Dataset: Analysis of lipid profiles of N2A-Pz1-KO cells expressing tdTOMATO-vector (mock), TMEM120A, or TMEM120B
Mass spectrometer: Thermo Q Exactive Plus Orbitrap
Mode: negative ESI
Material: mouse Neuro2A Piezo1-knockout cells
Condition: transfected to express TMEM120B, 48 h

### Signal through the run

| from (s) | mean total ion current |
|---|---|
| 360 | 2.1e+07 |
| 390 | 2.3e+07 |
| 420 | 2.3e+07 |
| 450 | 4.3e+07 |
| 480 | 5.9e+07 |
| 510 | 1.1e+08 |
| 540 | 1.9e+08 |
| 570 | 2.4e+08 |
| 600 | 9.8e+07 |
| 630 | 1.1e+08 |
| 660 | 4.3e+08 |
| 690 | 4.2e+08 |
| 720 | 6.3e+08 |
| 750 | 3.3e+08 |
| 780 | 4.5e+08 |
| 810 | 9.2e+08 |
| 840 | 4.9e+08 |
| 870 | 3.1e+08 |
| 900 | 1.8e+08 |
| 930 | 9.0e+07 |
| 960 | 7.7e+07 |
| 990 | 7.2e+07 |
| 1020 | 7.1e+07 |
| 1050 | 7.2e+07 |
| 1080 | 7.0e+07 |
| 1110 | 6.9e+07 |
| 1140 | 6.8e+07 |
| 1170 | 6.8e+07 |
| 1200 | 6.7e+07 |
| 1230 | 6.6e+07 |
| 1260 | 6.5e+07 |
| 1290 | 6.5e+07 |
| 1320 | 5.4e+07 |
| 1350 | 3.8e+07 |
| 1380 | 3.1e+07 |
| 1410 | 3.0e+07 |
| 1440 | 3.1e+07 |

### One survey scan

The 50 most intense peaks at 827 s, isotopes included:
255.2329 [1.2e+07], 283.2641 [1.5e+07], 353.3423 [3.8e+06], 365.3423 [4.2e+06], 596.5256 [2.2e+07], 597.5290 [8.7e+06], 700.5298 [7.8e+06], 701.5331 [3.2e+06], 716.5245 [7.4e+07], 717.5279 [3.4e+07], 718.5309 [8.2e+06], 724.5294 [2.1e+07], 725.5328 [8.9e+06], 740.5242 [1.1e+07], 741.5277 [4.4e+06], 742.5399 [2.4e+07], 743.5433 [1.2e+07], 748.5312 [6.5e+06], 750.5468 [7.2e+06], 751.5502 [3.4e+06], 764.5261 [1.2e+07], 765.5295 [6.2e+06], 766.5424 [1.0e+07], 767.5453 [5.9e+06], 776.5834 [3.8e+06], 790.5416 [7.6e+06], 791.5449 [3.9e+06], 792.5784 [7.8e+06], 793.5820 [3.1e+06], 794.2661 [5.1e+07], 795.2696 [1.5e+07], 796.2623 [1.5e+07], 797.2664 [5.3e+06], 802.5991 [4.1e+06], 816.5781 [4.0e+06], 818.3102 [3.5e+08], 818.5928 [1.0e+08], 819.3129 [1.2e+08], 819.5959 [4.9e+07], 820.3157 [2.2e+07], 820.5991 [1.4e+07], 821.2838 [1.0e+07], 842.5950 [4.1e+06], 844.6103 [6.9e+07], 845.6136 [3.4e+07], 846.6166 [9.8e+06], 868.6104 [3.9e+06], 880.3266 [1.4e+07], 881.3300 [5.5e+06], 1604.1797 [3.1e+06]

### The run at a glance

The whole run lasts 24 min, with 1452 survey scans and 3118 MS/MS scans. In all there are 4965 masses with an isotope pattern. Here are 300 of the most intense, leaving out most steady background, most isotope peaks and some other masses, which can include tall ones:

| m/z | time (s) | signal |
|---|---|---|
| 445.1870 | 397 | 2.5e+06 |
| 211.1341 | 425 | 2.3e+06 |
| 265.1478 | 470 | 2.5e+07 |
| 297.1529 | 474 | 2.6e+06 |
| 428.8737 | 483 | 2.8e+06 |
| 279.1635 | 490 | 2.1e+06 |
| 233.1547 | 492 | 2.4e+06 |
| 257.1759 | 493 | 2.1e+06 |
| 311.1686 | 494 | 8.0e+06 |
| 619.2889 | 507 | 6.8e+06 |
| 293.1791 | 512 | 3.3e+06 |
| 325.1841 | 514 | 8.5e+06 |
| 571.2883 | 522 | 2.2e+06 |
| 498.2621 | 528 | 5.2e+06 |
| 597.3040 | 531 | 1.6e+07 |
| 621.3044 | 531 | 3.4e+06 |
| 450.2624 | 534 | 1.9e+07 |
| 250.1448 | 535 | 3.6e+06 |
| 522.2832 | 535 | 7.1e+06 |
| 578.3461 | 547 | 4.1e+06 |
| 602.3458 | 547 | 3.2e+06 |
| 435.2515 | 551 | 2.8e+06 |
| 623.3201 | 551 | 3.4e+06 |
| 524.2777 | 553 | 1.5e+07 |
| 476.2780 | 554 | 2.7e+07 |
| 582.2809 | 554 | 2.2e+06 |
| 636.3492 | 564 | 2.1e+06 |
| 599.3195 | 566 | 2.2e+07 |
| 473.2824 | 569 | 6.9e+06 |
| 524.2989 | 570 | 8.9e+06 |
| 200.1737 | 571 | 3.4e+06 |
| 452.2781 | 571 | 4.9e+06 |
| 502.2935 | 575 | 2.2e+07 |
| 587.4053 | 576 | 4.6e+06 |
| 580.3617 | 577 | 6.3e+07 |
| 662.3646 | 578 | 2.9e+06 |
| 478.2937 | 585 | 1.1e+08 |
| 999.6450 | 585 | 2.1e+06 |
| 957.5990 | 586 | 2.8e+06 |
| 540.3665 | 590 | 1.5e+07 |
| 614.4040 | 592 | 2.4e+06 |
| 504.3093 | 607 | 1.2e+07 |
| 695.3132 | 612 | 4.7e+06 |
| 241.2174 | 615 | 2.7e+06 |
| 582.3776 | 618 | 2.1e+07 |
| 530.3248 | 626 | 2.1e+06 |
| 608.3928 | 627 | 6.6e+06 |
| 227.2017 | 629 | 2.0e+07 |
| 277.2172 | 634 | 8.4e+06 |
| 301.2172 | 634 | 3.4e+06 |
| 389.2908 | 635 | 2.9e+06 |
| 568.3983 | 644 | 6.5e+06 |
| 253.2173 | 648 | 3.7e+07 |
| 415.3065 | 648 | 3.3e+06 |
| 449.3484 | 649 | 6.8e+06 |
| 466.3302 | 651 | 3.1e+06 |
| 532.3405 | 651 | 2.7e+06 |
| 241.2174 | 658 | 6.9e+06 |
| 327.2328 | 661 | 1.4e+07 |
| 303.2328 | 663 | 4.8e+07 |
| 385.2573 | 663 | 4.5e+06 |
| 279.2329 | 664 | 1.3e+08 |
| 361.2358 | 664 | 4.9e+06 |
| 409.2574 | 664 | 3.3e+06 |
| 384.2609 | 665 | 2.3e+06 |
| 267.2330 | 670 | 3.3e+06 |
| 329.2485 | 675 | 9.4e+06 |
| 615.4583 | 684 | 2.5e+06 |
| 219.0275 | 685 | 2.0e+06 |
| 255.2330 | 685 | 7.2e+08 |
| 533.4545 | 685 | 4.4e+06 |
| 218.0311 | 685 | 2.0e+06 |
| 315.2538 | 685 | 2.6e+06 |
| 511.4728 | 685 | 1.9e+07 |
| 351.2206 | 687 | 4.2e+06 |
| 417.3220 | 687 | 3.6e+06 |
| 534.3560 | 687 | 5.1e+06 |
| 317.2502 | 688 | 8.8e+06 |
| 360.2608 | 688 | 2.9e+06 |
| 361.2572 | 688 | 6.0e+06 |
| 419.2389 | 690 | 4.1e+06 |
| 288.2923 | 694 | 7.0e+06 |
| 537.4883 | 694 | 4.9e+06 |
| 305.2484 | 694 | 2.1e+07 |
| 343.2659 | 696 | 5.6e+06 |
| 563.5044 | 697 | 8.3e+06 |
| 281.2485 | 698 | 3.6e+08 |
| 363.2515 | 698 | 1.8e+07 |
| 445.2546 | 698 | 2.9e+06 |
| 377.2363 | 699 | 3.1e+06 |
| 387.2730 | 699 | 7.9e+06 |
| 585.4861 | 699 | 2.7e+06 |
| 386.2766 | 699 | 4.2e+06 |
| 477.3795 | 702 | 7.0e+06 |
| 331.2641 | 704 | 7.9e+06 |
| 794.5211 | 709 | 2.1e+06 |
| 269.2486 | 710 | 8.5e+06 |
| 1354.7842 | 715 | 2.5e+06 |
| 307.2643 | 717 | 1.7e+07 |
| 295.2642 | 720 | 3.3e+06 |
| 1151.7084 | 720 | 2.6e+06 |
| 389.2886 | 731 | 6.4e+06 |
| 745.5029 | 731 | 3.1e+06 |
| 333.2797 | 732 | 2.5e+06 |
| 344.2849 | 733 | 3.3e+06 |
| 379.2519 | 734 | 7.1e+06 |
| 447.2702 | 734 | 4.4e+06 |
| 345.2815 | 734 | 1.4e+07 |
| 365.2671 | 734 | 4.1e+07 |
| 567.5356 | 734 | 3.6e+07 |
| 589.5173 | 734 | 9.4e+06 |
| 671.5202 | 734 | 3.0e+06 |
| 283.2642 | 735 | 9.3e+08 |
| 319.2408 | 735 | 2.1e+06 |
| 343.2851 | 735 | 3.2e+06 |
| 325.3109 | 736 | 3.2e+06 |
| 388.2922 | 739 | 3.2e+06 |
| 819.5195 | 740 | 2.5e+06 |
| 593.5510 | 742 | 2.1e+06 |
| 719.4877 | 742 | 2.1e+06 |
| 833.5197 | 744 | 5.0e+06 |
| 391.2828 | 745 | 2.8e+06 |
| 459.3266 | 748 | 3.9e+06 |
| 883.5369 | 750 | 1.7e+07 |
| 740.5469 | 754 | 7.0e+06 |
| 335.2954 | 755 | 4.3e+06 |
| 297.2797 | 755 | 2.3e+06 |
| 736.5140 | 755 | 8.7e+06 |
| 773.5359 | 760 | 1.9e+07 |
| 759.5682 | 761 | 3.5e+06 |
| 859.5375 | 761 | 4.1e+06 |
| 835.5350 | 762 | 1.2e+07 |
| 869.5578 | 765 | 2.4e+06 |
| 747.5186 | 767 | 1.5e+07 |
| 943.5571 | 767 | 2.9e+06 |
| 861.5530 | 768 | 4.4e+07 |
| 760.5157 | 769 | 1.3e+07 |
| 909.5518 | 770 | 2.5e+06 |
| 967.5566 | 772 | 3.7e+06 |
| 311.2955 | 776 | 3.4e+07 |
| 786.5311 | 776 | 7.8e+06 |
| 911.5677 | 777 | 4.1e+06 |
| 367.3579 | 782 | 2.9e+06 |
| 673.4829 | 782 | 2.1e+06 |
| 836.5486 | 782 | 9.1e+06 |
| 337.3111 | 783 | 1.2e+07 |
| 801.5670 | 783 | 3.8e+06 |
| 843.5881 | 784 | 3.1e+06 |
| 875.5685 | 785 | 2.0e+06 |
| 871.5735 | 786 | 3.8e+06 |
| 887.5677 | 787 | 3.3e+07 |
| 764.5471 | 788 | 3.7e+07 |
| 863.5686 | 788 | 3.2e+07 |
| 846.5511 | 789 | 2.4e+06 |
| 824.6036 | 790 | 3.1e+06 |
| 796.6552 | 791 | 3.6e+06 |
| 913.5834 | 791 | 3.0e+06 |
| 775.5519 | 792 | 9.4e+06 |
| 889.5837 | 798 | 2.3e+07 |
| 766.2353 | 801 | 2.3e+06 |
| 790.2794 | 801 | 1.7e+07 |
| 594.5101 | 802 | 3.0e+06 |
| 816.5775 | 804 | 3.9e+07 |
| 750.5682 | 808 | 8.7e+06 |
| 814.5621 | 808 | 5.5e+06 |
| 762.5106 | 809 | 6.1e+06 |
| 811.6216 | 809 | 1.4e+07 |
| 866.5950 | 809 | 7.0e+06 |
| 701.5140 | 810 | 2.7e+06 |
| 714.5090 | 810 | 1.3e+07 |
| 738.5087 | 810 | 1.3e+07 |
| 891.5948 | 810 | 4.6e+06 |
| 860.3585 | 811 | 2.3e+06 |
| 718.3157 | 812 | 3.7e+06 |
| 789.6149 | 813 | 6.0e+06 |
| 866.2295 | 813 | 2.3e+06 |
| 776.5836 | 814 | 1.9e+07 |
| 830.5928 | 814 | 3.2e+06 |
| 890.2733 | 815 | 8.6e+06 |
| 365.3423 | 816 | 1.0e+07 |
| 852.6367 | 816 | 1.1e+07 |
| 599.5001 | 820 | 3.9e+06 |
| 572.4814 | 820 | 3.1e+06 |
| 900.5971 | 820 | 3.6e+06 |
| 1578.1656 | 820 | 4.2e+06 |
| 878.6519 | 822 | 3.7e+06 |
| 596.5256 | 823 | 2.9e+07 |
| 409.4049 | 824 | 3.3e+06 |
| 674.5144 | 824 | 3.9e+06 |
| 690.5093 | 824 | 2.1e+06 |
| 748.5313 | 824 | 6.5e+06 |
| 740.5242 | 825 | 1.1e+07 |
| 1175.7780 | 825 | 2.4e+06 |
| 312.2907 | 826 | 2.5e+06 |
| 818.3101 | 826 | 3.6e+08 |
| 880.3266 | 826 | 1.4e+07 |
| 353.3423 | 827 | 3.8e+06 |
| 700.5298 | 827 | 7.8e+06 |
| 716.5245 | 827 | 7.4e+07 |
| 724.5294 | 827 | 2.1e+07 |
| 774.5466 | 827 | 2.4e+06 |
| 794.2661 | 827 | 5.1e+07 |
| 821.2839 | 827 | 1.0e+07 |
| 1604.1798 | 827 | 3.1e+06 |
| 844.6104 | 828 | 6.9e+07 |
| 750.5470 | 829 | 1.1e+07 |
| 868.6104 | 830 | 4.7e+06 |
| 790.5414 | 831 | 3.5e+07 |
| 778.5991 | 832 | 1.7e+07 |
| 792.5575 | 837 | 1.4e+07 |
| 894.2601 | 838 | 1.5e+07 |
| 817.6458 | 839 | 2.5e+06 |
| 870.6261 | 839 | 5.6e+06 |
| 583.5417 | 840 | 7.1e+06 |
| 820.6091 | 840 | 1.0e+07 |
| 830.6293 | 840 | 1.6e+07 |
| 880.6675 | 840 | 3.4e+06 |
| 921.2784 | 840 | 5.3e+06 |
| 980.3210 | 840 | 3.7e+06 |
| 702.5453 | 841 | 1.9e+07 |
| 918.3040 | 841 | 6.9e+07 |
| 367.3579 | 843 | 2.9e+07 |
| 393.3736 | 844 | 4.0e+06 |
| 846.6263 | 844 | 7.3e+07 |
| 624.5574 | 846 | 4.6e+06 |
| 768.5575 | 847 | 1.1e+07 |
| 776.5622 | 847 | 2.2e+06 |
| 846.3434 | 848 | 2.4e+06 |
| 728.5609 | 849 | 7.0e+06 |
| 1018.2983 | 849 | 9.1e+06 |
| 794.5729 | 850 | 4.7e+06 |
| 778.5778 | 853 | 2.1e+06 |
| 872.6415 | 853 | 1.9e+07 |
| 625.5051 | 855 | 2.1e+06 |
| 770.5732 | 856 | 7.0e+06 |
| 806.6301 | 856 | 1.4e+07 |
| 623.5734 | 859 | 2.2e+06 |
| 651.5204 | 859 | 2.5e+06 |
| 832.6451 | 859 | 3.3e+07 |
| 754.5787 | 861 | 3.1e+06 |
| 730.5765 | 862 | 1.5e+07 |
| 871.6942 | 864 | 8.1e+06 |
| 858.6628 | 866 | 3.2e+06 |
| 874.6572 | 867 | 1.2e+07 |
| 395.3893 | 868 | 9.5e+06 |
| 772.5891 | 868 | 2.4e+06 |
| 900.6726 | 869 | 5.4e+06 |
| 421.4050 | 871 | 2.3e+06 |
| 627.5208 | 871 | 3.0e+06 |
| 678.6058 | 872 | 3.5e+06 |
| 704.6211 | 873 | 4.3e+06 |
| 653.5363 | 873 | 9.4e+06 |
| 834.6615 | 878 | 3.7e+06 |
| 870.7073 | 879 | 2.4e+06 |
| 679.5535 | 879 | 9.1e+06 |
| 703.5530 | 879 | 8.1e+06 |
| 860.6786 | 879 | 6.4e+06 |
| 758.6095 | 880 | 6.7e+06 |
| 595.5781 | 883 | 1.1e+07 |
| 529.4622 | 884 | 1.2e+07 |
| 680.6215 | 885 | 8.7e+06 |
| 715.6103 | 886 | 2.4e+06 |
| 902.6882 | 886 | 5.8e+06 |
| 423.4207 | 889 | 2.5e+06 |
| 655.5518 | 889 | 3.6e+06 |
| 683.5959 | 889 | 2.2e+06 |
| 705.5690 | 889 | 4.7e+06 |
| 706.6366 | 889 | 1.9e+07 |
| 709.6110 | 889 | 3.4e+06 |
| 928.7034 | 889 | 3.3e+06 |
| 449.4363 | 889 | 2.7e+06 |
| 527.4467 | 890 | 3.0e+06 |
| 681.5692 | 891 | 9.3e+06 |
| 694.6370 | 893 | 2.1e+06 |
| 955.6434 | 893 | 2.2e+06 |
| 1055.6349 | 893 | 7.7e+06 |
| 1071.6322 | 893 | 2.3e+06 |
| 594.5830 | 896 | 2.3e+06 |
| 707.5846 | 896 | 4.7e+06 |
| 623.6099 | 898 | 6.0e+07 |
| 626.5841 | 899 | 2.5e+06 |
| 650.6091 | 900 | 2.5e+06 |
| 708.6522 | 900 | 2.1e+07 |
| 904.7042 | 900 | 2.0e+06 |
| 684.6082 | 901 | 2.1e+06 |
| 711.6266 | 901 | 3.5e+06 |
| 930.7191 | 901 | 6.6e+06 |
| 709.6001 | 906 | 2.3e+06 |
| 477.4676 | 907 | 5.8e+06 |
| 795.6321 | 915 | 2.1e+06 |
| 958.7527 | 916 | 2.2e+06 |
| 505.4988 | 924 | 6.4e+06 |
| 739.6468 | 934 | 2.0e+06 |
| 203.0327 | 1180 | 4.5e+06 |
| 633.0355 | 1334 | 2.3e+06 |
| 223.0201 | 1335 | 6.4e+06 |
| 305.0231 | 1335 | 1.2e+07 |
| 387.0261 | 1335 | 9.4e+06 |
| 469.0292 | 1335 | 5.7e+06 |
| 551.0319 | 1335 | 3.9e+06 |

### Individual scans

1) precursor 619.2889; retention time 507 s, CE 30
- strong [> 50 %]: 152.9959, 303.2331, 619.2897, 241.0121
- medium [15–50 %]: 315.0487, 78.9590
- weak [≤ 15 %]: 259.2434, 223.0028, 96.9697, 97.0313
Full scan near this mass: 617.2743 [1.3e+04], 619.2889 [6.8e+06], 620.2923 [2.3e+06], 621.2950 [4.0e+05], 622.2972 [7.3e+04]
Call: Level 3: LPI 20:4 | C29H49O12P | [M-H]-. The chain is known only by its carbons and double bonds.
Peak assignments: 78.9590 O3P- | 96.9697 H2O4P- | 152.9959 C3H6O5P- | 241.0121 C6H10O8P- | 259.2434 C19H31- | 303.2331 C20H31O2- | 315.0487 C9H16O10P- | 619.2897 C29H48O12P- precursor

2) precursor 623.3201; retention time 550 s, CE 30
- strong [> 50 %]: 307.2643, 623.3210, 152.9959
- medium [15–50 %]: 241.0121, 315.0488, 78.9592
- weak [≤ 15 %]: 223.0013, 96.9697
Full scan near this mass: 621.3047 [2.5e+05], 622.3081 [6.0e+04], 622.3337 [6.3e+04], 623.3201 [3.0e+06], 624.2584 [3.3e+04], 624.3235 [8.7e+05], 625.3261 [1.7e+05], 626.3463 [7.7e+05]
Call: LPI 20:2, C29H53O12P, [M-H]-; lysophosphatidylinositol by its class-specific fragments.
Peak assignments: 78.9592 O3P- | 96.9697 H2O4P- | 152.9959 C3H6O5P- | 223.0013 C6H8O7P- | 241.0121 C6H10O8P- | 307.2643 C20H35O2- | 315.0488 C9H16O10P- | 623.3210 C29H52O12P- precursor

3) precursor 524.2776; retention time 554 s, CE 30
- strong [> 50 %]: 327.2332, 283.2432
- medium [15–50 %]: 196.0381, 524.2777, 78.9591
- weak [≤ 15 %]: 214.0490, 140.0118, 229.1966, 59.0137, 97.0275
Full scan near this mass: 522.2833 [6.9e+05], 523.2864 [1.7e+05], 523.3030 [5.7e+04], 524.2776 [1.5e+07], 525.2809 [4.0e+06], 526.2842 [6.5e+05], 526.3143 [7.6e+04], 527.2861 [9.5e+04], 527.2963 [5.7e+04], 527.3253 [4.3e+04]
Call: LPE 22:6, C27H44NO7P, [M-H]-; lysophosphatidylethanolamine by its class-specific fragments.
Peak assignments: 59.0137 C2H3O2- | 78.9591 O3P- | 140.0118 C2H7NO4P- | 196.0381 C5H11NO5P- | 214.0490 C5H13NO6P- | 229.1966 C17H25- | 283.2432 C21H31- | 327.2332 C22H31O2- | 524.2777 C27H43NO7P- precursor

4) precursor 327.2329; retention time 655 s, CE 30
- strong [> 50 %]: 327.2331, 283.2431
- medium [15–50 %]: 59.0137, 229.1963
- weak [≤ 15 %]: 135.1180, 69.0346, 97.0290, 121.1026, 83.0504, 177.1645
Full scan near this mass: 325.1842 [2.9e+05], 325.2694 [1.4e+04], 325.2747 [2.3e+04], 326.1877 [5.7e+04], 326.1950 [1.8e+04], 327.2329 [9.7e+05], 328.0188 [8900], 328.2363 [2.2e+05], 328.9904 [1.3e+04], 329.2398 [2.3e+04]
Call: [M-H]- of FA 22:6, C22H32O2; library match, given at the level the spectrum supports. (fatty acid).
Peak assignments: 59.0137 C2H3O2- | 69.0346 C4H5O- | 83.0504 C5H7O- | 121.1026 C9H13- | 135.1180 C10H15- | 177.1645 C13H21- | 229.1963 C17H25- (loss of C5H6O2) | 283.2431 C21H31- (loss of CO2) | 327.2331 C22H31O2- precursor

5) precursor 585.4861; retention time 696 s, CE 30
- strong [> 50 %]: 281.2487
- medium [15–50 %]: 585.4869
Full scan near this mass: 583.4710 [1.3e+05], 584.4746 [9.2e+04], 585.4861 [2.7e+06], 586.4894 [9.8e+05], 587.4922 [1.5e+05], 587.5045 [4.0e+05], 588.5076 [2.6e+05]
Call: Likely FAHFA 36:1, CCCCCCCCC=CCCCCCCCC(=O)OC(CCCCCCCCC)CCCCCCCC(=O)O or a close isomer (C36H68O4, [M+Na-2H]-). This ion alone may not settle the call. Confidence 0.73.
Peak assignments: 281.2487 C18H33O2- | 585.4869 C36H66NaO4- precursor

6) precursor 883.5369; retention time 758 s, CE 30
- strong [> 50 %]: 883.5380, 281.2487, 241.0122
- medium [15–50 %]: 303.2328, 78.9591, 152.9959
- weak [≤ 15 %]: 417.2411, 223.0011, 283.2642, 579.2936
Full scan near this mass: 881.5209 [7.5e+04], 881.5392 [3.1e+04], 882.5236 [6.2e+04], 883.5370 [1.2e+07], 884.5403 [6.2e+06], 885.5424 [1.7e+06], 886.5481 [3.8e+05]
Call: The fragments point to phosphatidylinositol: PI 18:1_20:4, C47H81O13P, [M-H]-. Double-bond positions are not determined.
Peak assignments: 78.9591 O3P- | 152.9959 C3H6O5P- | 223.0011 C6H8O7P- | 241.0122 C6H10O8P- | 281.2487 C18H33O2- | 283.2642 C18H35O2- | 303.2328 C20H31O2- | 579.2936 C27H48O11P- | 883.5380 C47H80O13P- precursor

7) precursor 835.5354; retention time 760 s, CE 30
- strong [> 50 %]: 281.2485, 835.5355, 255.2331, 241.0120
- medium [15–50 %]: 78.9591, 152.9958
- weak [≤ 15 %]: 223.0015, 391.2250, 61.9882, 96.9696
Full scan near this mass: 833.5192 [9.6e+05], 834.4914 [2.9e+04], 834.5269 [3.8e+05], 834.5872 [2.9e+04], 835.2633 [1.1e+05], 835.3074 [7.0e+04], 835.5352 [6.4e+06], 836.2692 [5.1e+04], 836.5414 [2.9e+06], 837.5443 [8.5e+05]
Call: Lipid: PI 16:0_18:1 (C43H81O13P, [M-H]-). Double-bond positions are not determined.
Peak assignments: 78.9591 O3P- | 96.9696 H2O4P- | 152.9958 C3H6O5P- | 223.0015 C6H8O7P- | 241.0120 C6H10O8P- | 255.2331 C16H31O2- | 281.2485 C18H33O2- | 391.2250 C19H36O6P- | 835.5355 C43H80O13P- precursor

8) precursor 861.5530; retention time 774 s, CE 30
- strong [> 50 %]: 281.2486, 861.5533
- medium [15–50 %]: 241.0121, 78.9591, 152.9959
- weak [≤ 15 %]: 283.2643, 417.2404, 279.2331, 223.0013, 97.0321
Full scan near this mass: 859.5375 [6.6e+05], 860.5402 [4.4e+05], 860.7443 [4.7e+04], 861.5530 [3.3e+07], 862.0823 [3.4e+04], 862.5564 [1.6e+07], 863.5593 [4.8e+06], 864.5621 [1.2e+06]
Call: Level 3: PI 18:1_18:1 | C45H83O13P | [M-H]-.
Peak assignments: 78.9591 O3P- | 152.9959 C3H6O5P- | 223.0013 C6H8O7P- | 241.0121 C6H10O8P- | 279.2331 C18H31O2- | 281.2486 C18H33O2- | 283.2643 C18H35O2- | 417.2404 C21H38O6P- | 861.5533 C45H82O13P- precursor

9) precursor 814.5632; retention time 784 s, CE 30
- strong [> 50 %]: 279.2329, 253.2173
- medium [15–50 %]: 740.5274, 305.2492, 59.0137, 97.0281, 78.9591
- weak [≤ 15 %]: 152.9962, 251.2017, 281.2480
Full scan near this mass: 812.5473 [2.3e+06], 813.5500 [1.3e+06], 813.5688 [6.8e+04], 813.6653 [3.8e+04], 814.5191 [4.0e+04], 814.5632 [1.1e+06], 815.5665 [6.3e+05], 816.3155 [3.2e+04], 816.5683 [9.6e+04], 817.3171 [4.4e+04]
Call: phosphatidylcholine; PC 16:1_18:2; C42H78NO8P; [M+CH3COO]-. Double-bond positions are not determined.
Peak assignments: 59.0137 C2H3O2- | 78.9591 O3P- | 152.9962 C3H6O5P- | 251.2017 C16H27O2- | 253.2173 C16H29O2- | 279.2329 C18H31O2- | 281.2480 C18H33O2- | 305.2492 C20H33O2-

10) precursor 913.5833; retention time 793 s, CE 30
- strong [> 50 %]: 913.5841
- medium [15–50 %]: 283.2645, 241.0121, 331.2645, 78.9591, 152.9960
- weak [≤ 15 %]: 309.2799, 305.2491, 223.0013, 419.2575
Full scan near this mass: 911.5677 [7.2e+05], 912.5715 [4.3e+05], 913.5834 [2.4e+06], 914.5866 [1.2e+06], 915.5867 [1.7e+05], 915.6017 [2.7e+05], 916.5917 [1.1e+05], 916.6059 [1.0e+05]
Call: PI 40:4, C49H87O13P, [M-H]-; phosphatidylinositol by its class-specific fragments.
Peak assignments: 78.9591 O3P- | 152.9960 C3H6O5P- | 223.0013 C6H8O7P- | 241.0121 C6H10O8P- | 283.2645 C18H35O2- | 305.2491 C20H33O2- | 309.2799 C20H37O2- | 331.2645 C22H35O2- | 913.5841 C49H86O13P- precursor

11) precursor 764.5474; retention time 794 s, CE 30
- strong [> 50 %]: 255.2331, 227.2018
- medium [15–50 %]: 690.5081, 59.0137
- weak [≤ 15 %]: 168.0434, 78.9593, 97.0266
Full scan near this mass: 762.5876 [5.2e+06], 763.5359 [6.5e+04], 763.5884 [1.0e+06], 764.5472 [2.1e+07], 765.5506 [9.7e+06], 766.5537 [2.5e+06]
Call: phosphatidylcholine; PC 14:0_16:0; C38H76NO8P; [M+CH3COO]-.
Peak assignments: 59.0137 C2H3O2- | 168.0434 C4H11NO4P- | 227.2018 C14H27O2- | 255.2331 C16H31O2- | 690.5081 C37H73NO8P- (loss of C3H6O2)

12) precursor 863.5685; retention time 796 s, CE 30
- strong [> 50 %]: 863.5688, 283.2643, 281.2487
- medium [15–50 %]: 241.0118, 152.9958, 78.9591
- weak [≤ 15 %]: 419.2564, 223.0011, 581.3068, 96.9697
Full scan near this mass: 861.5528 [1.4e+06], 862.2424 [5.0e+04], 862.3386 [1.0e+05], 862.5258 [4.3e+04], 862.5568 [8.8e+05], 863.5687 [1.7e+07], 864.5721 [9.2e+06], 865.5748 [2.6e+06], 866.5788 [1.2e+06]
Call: [M-H]- of PI 18:0_18:1, C45H85O13P (rule-based lipid annotation). Chain lengths come from the fragments; sn-positions and double-bond positions are open.
Peak assignments: 78.9591 O3P- | 96.9697 H2O4P- | 152.9958 C3H6O5P- | 223.0011 C6H8O7P- | 241.0118 C6H10O8P- | 281.2487 C18H33O2- | 283.2643 C18H35O2- | 581.3068 C27H50O11P- | 863.5688 C45H84O13P- precursor

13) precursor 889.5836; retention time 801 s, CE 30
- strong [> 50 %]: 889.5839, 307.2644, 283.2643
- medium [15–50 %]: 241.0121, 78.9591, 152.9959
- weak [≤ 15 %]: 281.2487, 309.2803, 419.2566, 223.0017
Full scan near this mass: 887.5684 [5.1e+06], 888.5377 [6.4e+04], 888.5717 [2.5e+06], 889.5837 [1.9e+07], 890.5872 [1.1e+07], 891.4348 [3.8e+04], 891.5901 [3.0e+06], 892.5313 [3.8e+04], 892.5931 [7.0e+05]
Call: The fragments point to phosphatidylinositol: PI 18:0_20:2, C47H87O13P, [M-H]-. Double-bond positions are not determined.
Peak assignments: 78.9591 O3P- | 152.9959 C3H6O5P- | 223.0017 C6H8O7P- | 241.0121 C6H10O8P- | 281.2487 C18H33O2- | 283.2643 C18H35O2- | 307.2644 C20H35O2- | 309.2803 C20H37O2- | 889.5839 C47H86O13P- precursor

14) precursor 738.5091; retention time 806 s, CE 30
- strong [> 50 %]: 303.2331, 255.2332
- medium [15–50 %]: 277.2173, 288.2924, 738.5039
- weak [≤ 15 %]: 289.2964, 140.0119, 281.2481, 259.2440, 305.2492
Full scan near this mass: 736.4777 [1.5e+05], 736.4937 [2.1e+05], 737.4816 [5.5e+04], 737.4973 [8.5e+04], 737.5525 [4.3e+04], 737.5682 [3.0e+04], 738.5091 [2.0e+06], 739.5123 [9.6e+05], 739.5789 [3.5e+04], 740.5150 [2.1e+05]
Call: phosphatidylethanolamine; PE 16:0_20:4; C41H74NO8P; [M-H]-.
Peak assignments: 140.0119 C2H7NO4P- | 255.2332 C16H31O2- | 259.2440 C19H31- | 277.2173 C18H29O2- | 281.2481 C18H33O2- | 288.2924 C17H38NO2- | 303.2331 C20H31O2- | 305.2492 C20H33O2- | 738.5039 C41H73NO8P- precursor

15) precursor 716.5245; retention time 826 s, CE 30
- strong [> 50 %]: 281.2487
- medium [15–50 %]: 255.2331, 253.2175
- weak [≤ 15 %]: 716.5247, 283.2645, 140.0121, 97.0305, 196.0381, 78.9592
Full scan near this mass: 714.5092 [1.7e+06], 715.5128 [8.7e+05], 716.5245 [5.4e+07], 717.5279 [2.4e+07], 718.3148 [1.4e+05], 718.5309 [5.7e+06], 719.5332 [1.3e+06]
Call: The fragments point to phosphatidylethanolamine: PE 16:0_18:1, C39H76NO8P, [M-H]-. Chain lengths come from the fragments; sn-positions and double-bond positions are open.
Peak assignments: 97.0305 C5H5O2- | 140.0121 C2H7NO4P- | 253.2175 C16H29O2- | 255.2331 C16H31O2- | 281.2487 C18H33O2- | 283.2645 C18H35O2- | 716.5247 C39H75NO8P- precursor

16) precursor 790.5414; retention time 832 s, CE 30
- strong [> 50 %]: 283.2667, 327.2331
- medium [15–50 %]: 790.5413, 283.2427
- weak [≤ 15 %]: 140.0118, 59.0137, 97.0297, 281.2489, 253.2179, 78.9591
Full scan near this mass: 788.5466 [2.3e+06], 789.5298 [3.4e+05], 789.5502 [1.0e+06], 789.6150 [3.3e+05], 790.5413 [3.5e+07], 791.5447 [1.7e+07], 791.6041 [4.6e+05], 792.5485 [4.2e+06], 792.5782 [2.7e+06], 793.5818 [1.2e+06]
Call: phosphatidylethanolamine; PE 18:0_22:6; C45H78NO8P; [M-H]-. Double-bond positions are not determined.
Peak assignments: 59.0137 C2H3O2- | 78.9591 O3P- | 97.0297 C5H5O2- | 140.0118 C2H7NO4P- | 253.2179 C16H29O2- | 281.2489 C18H33O2- | 283.2427 C21H31- | 327.2331 C22H31O2- | 790.5413 C45H77NO8P- precursor

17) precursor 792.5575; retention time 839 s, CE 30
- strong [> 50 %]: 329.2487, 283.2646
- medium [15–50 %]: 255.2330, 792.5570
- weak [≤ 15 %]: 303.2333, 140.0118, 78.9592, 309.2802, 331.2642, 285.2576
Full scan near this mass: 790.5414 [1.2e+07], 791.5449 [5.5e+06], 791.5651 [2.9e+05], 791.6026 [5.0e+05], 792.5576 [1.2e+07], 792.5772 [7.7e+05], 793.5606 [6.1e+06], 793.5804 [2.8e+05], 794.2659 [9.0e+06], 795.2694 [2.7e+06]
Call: phosphatidylethanolamine; PE 18:0_22:5; C45H80NO8P; [M-H]-.
Peak assignments: 78.9592 O3P- | 140.0118 C2H7NO4P- | 255.2330 C16H31O2- | 283.2646 C18H35O2- | 285.2576 C21H33- | 303.2333 C20H31O2- | 309.2802 C20H37O2- | 329.2487 C22H33O2- | 331.2642 C22H35O2- | 792.5570 C45H79NO8P- precursor

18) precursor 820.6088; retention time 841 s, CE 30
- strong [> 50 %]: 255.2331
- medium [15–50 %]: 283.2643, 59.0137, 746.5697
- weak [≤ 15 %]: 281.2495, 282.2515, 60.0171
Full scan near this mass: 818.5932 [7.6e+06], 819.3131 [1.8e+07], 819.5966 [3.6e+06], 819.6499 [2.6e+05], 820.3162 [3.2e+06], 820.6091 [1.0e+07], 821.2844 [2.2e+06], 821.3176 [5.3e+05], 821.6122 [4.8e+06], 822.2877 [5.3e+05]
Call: phosphatidylcholine; PC 16:0_18:0; C42H84NO8P; [M+CH3COO]-. The spectrum gives chain length, not branching or attachment site.
Peak assignments: 59.0137 C2H3O2- | 255.2331 C16H31O2- | 281.2495 C18H33O2- | 283.2643 C18H35O2- | 746.5697 C41H81NO8P- (loss of C3H6O2)

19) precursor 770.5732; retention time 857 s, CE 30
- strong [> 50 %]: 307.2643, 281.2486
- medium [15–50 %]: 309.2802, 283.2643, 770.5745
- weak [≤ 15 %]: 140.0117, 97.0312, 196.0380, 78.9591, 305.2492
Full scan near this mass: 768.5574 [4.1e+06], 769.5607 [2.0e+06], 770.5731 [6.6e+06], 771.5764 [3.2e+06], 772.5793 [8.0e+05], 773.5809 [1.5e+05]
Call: phosphatidylethanolamine; PE 38:2; C43H82NO8P; [M-H]-.
Peak assignments: 140.0117 C2H7NO4P- | 196.0380 C5H11NO5P- | 281.2486 C18H33O2- | 283.2643 C18H35O2- | 307.2643 C20H35O2- | 309.2802 C20H37O2- | 770.5745 C43H81NO8P- precursor

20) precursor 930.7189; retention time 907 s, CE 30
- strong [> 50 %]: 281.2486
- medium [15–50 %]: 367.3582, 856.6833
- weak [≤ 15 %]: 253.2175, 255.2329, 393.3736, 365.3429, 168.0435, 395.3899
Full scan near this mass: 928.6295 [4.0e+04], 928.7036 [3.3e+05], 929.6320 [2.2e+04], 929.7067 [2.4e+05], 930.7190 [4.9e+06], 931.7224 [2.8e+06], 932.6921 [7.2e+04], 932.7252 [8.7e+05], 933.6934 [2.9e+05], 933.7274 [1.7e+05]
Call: phosphatidylcholine; PC 18:1_24:0; C50H98NO8P; [M+CH3COO]-.
Peak assignments: 253.2175 C16H29O2- | 255.2329 C16H31O2- | 281.2486 C18H33O2- | 365.3429 C24H45O2- | 367.3582 C24H47O2- | 393.3736 C26H49O2-

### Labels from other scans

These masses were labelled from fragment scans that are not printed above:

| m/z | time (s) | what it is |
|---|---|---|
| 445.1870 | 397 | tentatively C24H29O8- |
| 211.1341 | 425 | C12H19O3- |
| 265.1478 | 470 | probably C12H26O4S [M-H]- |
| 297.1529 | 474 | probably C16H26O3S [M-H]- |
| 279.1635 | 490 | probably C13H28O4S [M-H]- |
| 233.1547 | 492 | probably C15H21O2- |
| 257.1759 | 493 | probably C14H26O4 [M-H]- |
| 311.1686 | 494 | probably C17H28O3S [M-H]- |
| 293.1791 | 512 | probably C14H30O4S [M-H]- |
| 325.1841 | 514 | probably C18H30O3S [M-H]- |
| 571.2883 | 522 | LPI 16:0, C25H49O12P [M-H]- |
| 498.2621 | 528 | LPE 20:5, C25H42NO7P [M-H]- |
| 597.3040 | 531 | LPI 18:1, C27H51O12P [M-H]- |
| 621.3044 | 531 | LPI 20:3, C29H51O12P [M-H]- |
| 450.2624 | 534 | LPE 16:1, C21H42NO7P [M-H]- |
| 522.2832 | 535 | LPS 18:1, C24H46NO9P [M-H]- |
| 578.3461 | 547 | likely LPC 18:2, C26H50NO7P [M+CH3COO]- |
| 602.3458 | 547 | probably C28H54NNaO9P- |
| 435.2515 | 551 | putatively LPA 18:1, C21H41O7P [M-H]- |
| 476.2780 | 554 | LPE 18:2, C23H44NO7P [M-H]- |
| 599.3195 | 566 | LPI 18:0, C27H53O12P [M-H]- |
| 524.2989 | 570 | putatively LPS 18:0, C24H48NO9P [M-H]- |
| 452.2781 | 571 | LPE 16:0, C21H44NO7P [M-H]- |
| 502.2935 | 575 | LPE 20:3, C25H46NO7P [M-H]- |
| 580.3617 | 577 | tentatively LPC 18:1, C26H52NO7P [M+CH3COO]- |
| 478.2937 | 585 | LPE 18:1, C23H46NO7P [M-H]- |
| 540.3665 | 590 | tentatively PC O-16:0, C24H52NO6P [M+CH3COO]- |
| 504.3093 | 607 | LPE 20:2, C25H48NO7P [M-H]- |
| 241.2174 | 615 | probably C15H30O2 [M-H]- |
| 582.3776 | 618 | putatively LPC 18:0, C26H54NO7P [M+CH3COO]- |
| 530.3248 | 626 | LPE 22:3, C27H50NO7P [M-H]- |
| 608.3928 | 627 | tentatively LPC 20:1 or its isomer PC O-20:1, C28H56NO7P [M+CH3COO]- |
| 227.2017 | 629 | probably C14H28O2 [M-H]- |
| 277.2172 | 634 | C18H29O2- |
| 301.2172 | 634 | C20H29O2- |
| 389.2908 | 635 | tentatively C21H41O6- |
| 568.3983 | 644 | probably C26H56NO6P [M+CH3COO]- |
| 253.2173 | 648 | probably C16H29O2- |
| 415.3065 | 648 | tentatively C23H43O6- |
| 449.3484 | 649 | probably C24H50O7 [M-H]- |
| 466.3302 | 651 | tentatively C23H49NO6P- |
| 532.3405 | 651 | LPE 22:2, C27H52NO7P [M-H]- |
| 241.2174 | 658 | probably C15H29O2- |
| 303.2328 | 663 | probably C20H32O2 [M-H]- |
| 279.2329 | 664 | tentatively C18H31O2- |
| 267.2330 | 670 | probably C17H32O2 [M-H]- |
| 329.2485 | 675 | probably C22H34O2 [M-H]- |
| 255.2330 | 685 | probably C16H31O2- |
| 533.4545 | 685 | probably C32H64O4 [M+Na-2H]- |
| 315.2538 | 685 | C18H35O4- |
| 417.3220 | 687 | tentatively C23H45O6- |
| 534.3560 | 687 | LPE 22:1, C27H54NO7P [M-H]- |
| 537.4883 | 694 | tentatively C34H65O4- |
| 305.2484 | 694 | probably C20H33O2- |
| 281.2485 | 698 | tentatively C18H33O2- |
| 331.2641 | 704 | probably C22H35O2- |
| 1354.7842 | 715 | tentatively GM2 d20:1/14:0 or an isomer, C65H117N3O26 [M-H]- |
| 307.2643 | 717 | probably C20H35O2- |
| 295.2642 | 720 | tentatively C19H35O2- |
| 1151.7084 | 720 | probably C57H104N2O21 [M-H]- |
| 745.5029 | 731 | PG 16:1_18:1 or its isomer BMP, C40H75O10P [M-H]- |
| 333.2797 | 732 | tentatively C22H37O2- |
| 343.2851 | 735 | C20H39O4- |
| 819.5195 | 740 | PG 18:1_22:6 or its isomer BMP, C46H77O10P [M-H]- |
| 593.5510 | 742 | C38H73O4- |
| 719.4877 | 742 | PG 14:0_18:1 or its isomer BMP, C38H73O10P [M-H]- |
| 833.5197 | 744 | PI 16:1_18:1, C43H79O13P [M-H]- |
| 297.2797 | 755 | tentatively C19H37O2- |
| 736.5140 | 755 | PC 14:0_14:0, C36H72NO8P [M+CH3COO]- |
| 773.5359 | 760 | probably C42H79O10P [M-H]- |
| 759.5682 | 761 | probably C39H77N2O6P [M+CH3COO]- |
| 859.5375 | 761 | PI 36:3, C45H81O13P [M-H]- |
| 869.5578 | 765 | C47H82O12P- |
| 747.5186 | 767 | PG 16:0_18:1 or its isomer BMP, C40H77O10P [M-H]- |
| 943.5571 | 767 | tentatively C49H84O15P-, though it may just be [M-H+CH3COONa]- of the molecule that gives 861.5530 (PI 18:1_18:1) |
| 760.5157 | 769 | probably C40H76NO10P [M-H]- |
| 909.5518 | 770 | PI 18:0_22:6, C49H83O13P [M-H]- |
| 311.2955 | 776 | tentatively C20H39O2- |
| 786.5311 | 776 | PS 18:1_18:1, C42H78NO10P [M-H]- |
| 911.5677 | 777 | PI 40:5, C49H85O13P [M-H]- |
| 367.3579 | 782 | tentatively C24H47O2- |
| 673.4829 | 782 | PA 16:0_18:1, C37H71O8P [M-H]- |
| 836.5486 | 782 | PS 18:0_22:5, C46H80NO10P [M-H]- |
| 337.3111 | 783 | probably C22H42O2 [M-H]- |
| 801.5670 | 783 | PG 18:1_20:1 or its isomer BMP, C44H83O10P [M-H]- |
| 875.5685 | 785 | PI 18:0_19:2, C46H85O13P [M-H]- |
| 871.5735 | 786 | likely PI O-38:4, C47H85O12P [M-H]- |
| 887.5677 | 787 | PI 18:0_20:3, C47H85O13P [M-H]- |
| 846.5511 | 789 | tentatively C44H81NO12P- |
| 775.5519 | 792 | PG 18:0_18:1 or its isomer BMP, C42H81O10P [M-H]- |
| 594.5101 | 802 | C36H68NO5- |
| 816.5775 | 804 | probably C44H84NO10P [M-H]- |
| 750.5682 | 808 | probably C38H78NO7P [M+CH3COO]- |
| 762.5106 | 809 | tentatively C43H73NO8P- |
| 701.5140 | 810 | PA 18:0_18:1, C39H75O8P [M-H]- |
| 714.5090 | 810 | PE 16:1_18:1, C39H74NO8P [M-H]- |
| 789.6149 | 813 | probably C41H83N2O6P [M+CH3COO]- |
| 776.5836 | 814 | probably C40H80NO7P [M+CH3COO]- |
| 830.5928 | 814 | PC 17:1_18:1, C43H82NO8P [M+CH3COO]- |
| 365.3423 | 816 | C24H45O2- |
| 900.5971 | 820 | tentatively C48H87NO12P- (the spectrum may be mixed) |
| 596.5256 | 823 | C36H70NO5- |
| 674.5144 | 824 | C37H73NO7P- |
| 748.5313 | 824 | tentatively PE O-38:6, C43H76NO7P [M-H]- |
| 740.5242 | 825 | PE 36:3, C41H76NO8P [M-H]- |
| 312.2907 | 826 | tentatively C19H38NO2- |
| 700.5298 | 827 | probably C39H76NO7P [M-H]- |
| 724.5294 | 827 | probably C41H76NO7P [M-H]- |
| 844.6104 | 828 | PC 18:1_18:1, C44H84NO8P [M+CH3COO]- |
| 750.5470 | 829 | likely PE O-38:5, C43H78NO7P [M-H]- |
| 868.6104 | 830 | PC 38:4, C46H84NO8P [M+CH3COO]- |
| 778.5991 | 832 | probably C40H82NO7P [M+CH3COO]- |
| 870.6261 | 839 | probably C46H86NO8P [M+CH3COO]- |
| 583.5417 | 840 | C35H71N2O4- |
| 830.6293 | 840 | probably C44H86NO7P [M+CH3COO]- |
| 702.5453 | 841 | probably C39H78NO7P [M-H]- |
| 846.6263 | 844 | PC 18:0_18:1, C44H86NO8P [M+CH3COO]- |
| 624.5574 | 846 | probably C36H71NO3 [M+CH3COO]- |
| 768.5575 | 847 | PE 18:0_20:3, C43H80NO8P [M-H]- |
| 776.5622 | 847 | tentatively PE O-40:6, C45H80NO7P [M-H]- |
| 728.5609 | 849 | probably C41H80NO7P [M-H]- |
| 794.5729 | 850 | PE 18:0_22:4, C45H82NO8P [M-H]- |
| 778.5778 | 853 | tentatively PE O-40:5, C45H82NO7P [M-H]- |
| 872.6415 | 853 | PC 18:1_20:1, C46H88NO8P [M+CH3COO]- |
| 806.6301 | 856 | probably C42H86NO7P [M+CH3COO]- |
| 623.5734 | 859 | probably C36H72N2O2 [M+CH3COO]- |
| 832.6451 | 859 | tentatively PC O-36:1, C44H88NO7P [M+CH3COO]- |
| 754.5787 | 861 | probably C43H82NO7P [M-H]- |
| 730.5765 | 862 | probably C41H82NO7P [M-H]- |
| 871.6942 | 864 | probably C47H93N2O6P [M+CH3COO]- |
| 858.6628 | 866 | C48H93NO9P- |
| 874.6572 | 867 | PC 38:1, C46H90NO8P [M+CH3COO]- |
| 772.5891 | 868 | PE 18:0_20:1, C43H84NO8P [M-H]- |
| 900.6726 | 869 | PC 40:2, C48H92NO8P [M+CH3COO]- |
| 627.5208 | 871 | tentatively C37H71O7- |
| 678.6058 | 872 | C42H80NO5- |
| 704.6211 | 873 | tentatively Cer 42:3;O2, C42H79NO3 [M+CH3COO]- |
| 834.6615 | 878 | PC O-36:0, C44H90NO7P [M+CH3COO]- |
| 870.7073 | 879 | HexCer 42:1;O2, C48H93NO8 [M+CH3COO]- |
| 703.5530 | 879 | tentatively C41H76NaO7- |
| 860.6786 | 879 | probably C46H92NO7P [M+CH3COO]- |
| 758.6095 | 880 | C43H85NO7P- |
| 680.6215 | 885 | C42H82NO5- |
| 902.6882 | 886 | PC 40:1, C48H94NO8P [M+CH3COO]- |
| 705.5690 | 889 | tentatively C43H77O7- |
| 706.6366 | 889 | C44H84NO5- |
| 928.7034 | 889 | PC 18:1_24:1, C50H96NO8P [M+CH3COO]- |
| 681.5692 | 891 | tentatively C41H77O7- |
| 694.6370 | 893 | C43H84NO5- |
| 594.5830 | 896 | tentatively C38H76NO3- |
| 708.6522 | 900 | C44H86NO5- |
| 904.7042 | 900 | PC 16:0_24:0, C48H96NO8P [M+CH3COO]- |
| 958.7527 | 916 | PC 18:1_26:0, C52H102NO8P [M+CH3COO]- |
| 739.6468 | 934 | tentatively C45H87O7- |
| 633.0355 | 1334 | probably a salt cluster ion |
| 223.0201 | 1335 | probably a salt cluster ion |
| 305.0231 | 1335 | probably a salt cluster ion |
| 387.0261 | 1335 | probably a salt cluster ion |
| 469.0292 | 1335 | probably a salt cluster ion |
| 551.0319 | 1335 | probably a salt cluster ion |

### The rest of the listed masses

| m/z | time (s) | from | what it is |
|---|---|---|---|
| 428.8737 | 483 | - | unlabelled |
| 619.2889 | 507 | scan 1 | LPI 20:4, C29H49O12P [M-H]- |
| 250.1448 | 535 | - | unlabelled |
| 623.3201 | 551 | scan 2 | LPI 20:2, C29H53O12P [M-H]- |
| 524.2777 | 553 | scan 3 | LPE 22:6, C27H44NO7P [M-H]- |
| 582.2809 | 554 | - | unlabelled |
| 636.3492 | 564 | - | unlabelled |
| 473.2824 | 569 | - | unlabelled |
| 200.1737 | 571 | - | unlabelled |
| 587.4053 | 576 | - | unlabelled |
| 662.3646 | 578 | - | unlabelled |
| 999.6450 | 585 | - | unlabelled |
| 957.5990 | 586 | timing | probably [2M-H]- of the molecule that gives 478.2937 (LPE 18:1) |
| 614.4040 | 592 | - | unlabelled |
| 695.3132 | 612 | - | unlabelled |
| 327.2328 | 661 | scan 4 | putatively FA 22:6, C22H32O2 [M-H]- |
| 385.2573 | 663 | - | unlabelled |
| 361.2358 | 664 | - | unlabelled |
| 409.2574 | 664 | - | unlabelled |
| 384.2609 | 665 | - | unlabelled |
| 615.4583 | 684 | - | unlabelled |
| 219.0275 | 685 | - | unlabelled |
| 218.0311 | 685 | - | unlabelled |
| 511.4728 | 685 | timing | probably [M-H]- of the molecule that gives 533.4545 (C32H64O4) |
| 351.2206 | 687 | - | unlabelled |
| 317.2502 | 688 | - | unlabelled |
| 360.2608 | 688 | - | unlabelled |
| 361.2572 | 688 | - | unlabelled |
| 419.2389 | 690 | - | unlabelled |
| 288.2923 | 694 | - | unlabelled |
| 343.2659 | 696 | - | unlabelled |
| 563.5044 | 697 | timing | probably [M-H]- of the molecule that gives 585.4861 (likely FAHFA 36:1 or an isomer) |
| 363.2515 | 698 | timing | probably [M-H+CH3COONa]- of the molecule that gives 281.2485 (tentatively C18H34O2) |
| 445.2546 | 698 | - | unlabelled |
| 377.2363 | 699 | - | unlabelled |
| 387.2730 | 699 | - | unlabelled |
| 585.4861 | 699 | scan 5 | likely FAHFA 36:1 or an isomer, C36H68O4 [M+Na-2H]- |
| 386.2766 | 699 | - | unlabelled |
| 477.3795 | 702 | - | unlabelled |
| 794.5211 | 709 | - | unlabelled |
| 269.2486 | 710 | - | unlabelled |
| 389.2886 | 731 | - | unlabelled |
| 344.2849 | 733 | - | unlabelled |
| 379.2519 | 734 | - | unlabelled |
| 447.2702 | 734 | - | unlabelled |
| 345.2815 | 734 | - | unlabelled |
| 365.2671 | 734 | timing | probably [M-H+CH3COONa]- of the molecule that gives 343.2851 (C18H36O2) |
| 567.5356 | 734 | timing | probably [2M-H]- of the molecule that gives 343.2851 (C18H36O2) |
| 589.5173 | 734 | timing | probably [2M+Na-2H]- of the molecule that gives 343.2851 (C18H36O2) |
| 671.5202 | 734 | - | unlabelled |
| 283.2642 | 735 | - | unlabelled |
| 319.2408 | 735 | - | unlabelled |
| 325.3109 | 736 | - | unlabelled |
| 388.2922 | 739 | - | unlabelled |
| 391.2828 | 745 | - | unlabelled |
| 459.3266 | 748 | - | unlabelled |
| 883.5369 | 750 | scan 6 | PI 18:1_20:4, C47H81O13P [M-H]- |
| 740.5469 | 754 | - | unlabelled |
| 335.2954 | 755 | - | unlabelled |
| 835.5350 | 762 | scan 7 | PI 16:0_18:1, C43H81O13P [M-H]- |
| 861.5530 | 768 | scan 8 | PI 18:1_18:1, C45H83O13P [M-H]- |
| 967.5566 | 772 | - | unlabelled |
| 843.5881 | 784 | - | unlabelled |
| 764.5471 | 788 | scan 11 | PC 14:0_16:0, C38H76NO8P [M+CH3COO]- |
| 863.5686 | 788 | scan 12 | PI 18:0_18:1, C45H85O13P [M-H]- |
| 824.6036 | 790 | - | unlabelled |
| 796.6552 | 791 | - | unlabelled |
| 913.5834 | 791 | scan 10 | PI 40:4, C49H87O13P [M-H]- |
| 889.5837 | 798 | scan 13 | PI 18:0_20:2, C47H87O13P [M-H]- |
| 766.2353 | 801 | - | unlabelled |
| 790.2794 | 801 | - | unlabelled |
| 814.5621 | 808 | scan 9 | PC 16:1_18:2, C42H78NO8P [M+CH3COO]- |
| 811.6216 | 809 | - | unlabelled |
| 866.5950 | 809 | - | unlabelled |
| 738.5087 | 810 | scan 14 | PE 16:0_20:4, C41H74NO8P [M-H]- |
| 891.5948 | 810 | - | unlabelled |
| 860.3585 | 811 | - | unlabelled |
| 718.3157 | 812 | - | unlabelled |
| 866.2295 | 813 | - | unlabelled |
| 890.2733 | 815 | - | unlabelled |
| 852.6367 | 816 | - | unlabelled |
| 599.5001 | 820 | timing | probably [M+NO3]- of the molecule that gives 596.5256 (C34H67NO3) |
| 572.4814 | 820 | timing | probably [M+Cl]- of the molecule that gives 596.5256 (C34H67NO3) |
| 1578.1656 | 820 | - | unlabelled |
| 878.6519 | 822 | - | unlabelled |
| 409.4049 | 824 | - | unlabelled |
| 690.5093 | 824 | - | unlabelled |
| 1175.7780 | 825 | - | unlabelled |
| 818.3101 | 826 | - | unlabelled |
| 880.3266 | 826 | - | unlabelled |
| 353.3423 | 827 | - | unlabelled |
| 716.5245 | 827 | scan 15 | PE 16:0_18:1, C39H76NO8P [M-H]- |
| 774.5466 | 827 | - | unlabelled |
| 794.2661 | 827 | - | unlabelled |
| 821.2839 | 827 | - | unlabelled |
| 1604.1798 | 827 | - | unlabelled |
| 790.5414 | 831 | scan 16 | PE 18:0_22:6, C45H78NO8P [M-H]- |
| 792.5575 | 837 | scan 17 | PE 18:0_22:5, C45H80NO8P [M-H]- |
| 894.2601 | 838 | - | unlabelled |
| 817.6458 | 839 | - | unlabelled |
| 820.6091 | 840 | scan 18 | PC 16:0_18:0, C42H84NO8P [M+CH3COO]- |
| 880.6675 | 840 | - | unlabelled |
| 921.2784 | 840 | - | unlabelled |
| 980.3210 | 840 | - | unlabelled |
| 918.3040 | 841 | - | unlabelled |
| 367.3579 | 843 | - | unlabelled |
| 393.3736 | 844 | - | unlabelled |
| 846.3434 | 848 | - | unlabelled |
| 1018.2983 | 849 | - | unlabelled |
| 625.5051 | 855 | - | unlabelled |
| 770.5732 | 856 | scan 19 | PE 38:2, C43H82NO8P [M-H]- |
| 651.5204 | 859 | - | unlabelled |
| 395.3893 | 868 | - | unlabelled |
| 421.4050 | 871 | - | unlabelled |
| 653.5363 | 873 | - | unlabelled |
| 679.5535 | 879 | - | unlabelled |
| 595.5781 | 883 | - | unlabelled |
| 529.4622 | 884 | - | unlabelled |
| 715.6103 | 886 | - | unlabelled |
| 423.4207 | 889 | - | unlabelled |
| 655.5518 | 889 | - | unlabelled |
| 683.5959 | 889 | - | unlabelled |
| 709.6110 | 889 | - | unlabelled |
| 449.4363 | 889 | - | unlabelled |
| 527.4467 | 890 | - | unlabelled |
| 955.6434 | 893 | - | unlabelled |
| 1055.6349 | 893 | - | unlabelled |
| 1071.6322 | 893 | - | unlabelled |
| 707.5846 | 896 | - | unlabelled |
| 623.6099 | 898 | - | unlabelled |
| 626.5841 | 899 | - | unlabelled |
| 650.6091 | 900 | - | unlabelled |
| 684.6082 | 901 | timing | probably [M+Cl]- of the molecule that gives 708.6522 (C42H83NO3) |
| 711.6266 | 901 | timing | probably [M+NO3]- of the molecule that gives 708.6522 (C42H83NO3) |
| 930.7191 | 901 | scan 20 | PC 18:1_24:0, C50H98NO8P [M+CH3COO]- |
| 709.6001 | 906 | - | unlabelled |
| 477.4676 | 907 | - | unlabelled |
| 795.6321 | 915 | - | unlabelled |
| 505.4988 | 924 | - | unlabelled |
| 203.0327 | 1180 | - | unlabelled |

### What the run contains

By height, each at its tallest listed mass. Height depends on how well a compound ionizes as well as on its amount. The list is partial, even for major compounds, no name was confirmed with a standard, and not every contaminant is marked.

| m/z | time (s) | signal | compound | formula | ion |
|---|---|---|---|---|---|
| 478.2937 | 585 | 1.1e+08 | LPE 18:1 | C23H46NO7P | [M-H]- |
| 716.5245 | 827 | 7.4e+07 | PE 16:0_18:1 | C39H76NO8P | [M-H]- |
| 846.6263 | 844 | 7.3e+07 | PC 18:0_18:1 | C44H86NO8P | [M+CH3COO]- |
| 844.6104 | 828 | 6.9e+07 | PC 18:1_18:1 | C44H84NO8P | [M+CH3COO]- |
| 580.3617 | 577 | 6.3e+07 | tentatively LPC 18:1 | C26H52NO7P | [M+CH3COO]- |
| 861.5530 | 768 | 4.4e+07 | PI 18:1_18:1 | C45H83O13P | [M-H]- |
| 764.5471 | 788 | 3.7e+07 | PC 14:0_16:0 | C38H76NO8P | [M+CH3COO]- |
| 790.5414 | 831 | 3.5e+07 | PE 18:0_22:6 | C45H78NO8P | [M-H]- |
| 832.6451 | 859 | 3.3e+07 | tentatively PC O-36:1 | C44H88NO7P | [M+CH3COO]- |
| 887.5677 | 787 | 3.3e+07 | PI 18:0_20:3 | C47H85O13P | [M-H]- |
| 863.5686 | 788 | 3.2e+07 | PI 18:0_18:1 | C45H85O13P | [M-H]- |
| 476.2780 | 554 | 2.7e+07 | LPE 18:2 | C23H44NO7P | [M-H]- |
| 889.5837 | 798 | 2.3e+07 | PI 18:0_20:2 | C47H87O13P | [M-H]- |
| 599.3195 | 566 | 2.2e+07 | LPI 18:0 | C27H53O12P | [M-H]- |
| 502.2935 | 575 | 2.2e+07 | LPE 20:3 | C25H46NO7P | [M-H]- |
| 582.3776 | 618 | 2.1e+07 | putatively LPC 18:0 | C26H54NO7P | [M+CH3COO]- |
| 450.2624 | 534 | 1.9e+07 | LPE 16:1 | C21H42NO7P | [M-H]- |
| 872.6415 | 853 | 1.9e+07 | PC 18:1_20:1 | C46H88NO8P | [M+CH3COO]- |
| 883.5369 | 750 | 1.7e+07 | PI 18:1_20:4 | C47H81O13P | [M-H]- |
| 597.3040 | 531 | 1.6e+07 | LPI 18:1 | C27H51O12P | [M-H]- |
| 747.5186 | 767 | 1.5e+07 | PG 16:0_18:1 or its isomer BMP | C40H77O10P | [M-H]- |
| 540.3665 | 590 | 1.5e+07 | tentatively PC O-16:0 | C24H52NO6P | [M+CH3COO]- |
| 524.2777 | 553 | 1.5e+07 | LPE 22:6 | C27H44NO7P | [M-H]- |
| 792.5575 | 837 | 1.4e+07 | PE 18:0_22:5 | C45H80NO8P | [M-H]- |
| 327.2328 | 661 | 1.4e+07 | putatively FA 22:6 | C22H32O2 | [M-H]- |
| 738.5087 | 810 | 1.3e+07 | PE 16:0_20:4 | C41H74NO8P | [M-H]- |
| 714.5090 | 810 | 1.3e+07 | PE 16:1_18:1 | C39H74NO8P | [M-H]- |
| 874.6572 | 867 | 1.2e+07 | PC 38:1 | C46H90NO8P | [M+CH3COO]- |
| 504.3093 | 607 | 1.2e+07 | LPE 20:2 | C25H48NO7P | [M-H]- |
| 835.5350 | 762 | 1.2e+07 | PI 16:0_18:1 | C43H81O13P | [M-H]- |
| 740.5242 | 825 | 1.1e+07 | PE 36:3 | C41H76NO8P | [M-H]- |
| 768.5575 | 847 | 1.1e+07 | PE 18:0_20:3 | C43H80NO8P | [M-H]- |
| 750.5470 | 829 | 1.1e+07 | likely PE O-38:5 | C43H78NO7P | [M-H]- |
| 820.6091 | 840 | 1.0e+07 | PC 16:0_18:0 | C42H84NO8P | [M+CH3COO]- |
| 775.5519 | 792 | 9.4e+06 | PG 18:0_18:1 or its isomer BMP | C42H81O10P | [M-H]- |
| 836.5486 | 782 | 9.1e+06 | PS 18:0_22:5 | C46H80NO10P | [M-H]- |
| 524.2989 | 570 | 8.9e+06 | putatively LPS 18:0 | C24H48NO9P | [M-H]- |
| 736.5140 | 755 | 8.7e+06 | PC 14:0_14:0 | C36H72NO8P | [M+CH3COO]- |
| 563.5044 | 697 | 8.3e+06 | likely FAHFA 36:1 or an isomer | C36H68O4 | probably [M-H]- |
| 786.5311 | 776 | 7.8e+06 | PS 18:1_18:1 | C42H78NO10P | [M-H]- |
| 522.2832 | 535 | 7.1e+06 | LPS 18:1 | C24H46NO9P | [M-H]- |
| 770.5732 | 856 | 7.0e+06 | PE 38:2 | C43H82NO8P | [M-H]- |
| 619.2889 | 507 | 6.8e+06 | LPI 20:4 | C29H49O12P | [M-H]- |
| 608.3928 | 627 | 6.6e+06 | tentatively LPC 20:1 or its isomer PC O-20:1 | C28H56NO7P | [M+CH3COO]- |
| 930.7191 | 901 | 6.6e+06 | PC 18:1_24:0 | C50H98NO8P | [M+CH3COO]- |
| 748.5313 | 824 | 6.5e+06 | tentatively PE O-38:6 | C43H76NO7P | [M-H]- |
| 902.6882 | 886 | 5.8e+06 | PC 40:1 | C48H94NO8P | [M+CH3COO]- |
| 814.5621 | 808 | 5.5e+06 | PC 16:1_18:2 | C42H78NO8P | [M+CH3COO]- |
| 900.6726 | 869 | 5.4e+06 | PC 40:2 | C48H92NO8P | [M+CH3COO]- |
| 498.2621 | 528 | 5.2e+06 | LPE 20:5 | C25H42NO7P | [M-H]- |
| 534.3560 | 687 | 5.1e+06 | LPE 22:1 | C27H54NO7P | [M-H]- |
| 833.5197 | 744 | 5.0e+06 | PI 16:1_18:1 | C43H79O13P | [M-H]- |
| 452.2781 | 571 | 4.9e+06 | LPE 16:0 | C21H44NO7P | [M-H]- |
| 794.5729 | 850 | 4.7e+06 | PE 18:0_22:4 | C45H82NO8P | [M-H]- |
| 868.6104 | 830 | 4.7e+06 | PC 38:4 | C46H84NO8P | [M+CH3COO]- |
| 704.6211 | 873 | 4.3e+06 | tentatively Cer 42:3;O2 | C42H79NO3 | [M+CH3COO]- |
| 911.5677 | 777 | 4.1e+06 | PI 40:5 | C49H85O13P | [M-H]- |
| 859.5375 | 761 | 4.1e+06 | PI 36:3 | C45H81O13P | [M-H]- |
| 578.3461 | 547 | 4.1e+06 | likely LPC 18:2 | C26H50NO7P | [M+CH3COO]- |
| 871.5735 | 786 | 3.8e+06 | likely PI O-38:4 | C47H85O12P | [M-H]- |
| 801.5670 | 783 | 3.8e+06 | PG 18:1_20:1 or its isomer BMP | C44H83O10P | [M-H]- |
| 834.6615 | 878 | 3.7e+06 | PC O-36:0 | C44H90NO7P | [M+CH3COO]- |
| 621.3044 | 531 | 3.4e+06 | LPI 20:3 | C29H51O12P | [M-H]- |
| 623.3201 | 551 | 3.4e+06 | LPI 20:2 | C29H53O12P | [M-H]- |
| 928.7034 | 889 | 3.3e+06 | PC 18:1_24:1 | C50H96NO8P | [M+CH3COO]- |
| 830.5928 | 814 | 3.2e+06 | PC 17:1_18:1 | C43H82NO8P | [M+CH3COO]- |
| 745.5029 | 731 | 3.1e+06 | PG 16:1_18:1 or its isomer BMP | C40H75O10P | [M-H]- |
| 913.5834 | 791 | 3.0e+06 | PI 40:4 | C49H87O13P | [M-H]- |
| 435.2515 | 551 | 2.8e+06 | putatively LPA 18:1 | C21H41O7P | [M-H]- |
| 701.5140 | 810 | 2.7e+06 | PA 18:0_18:1 | C39H75O8P | [M-H]- |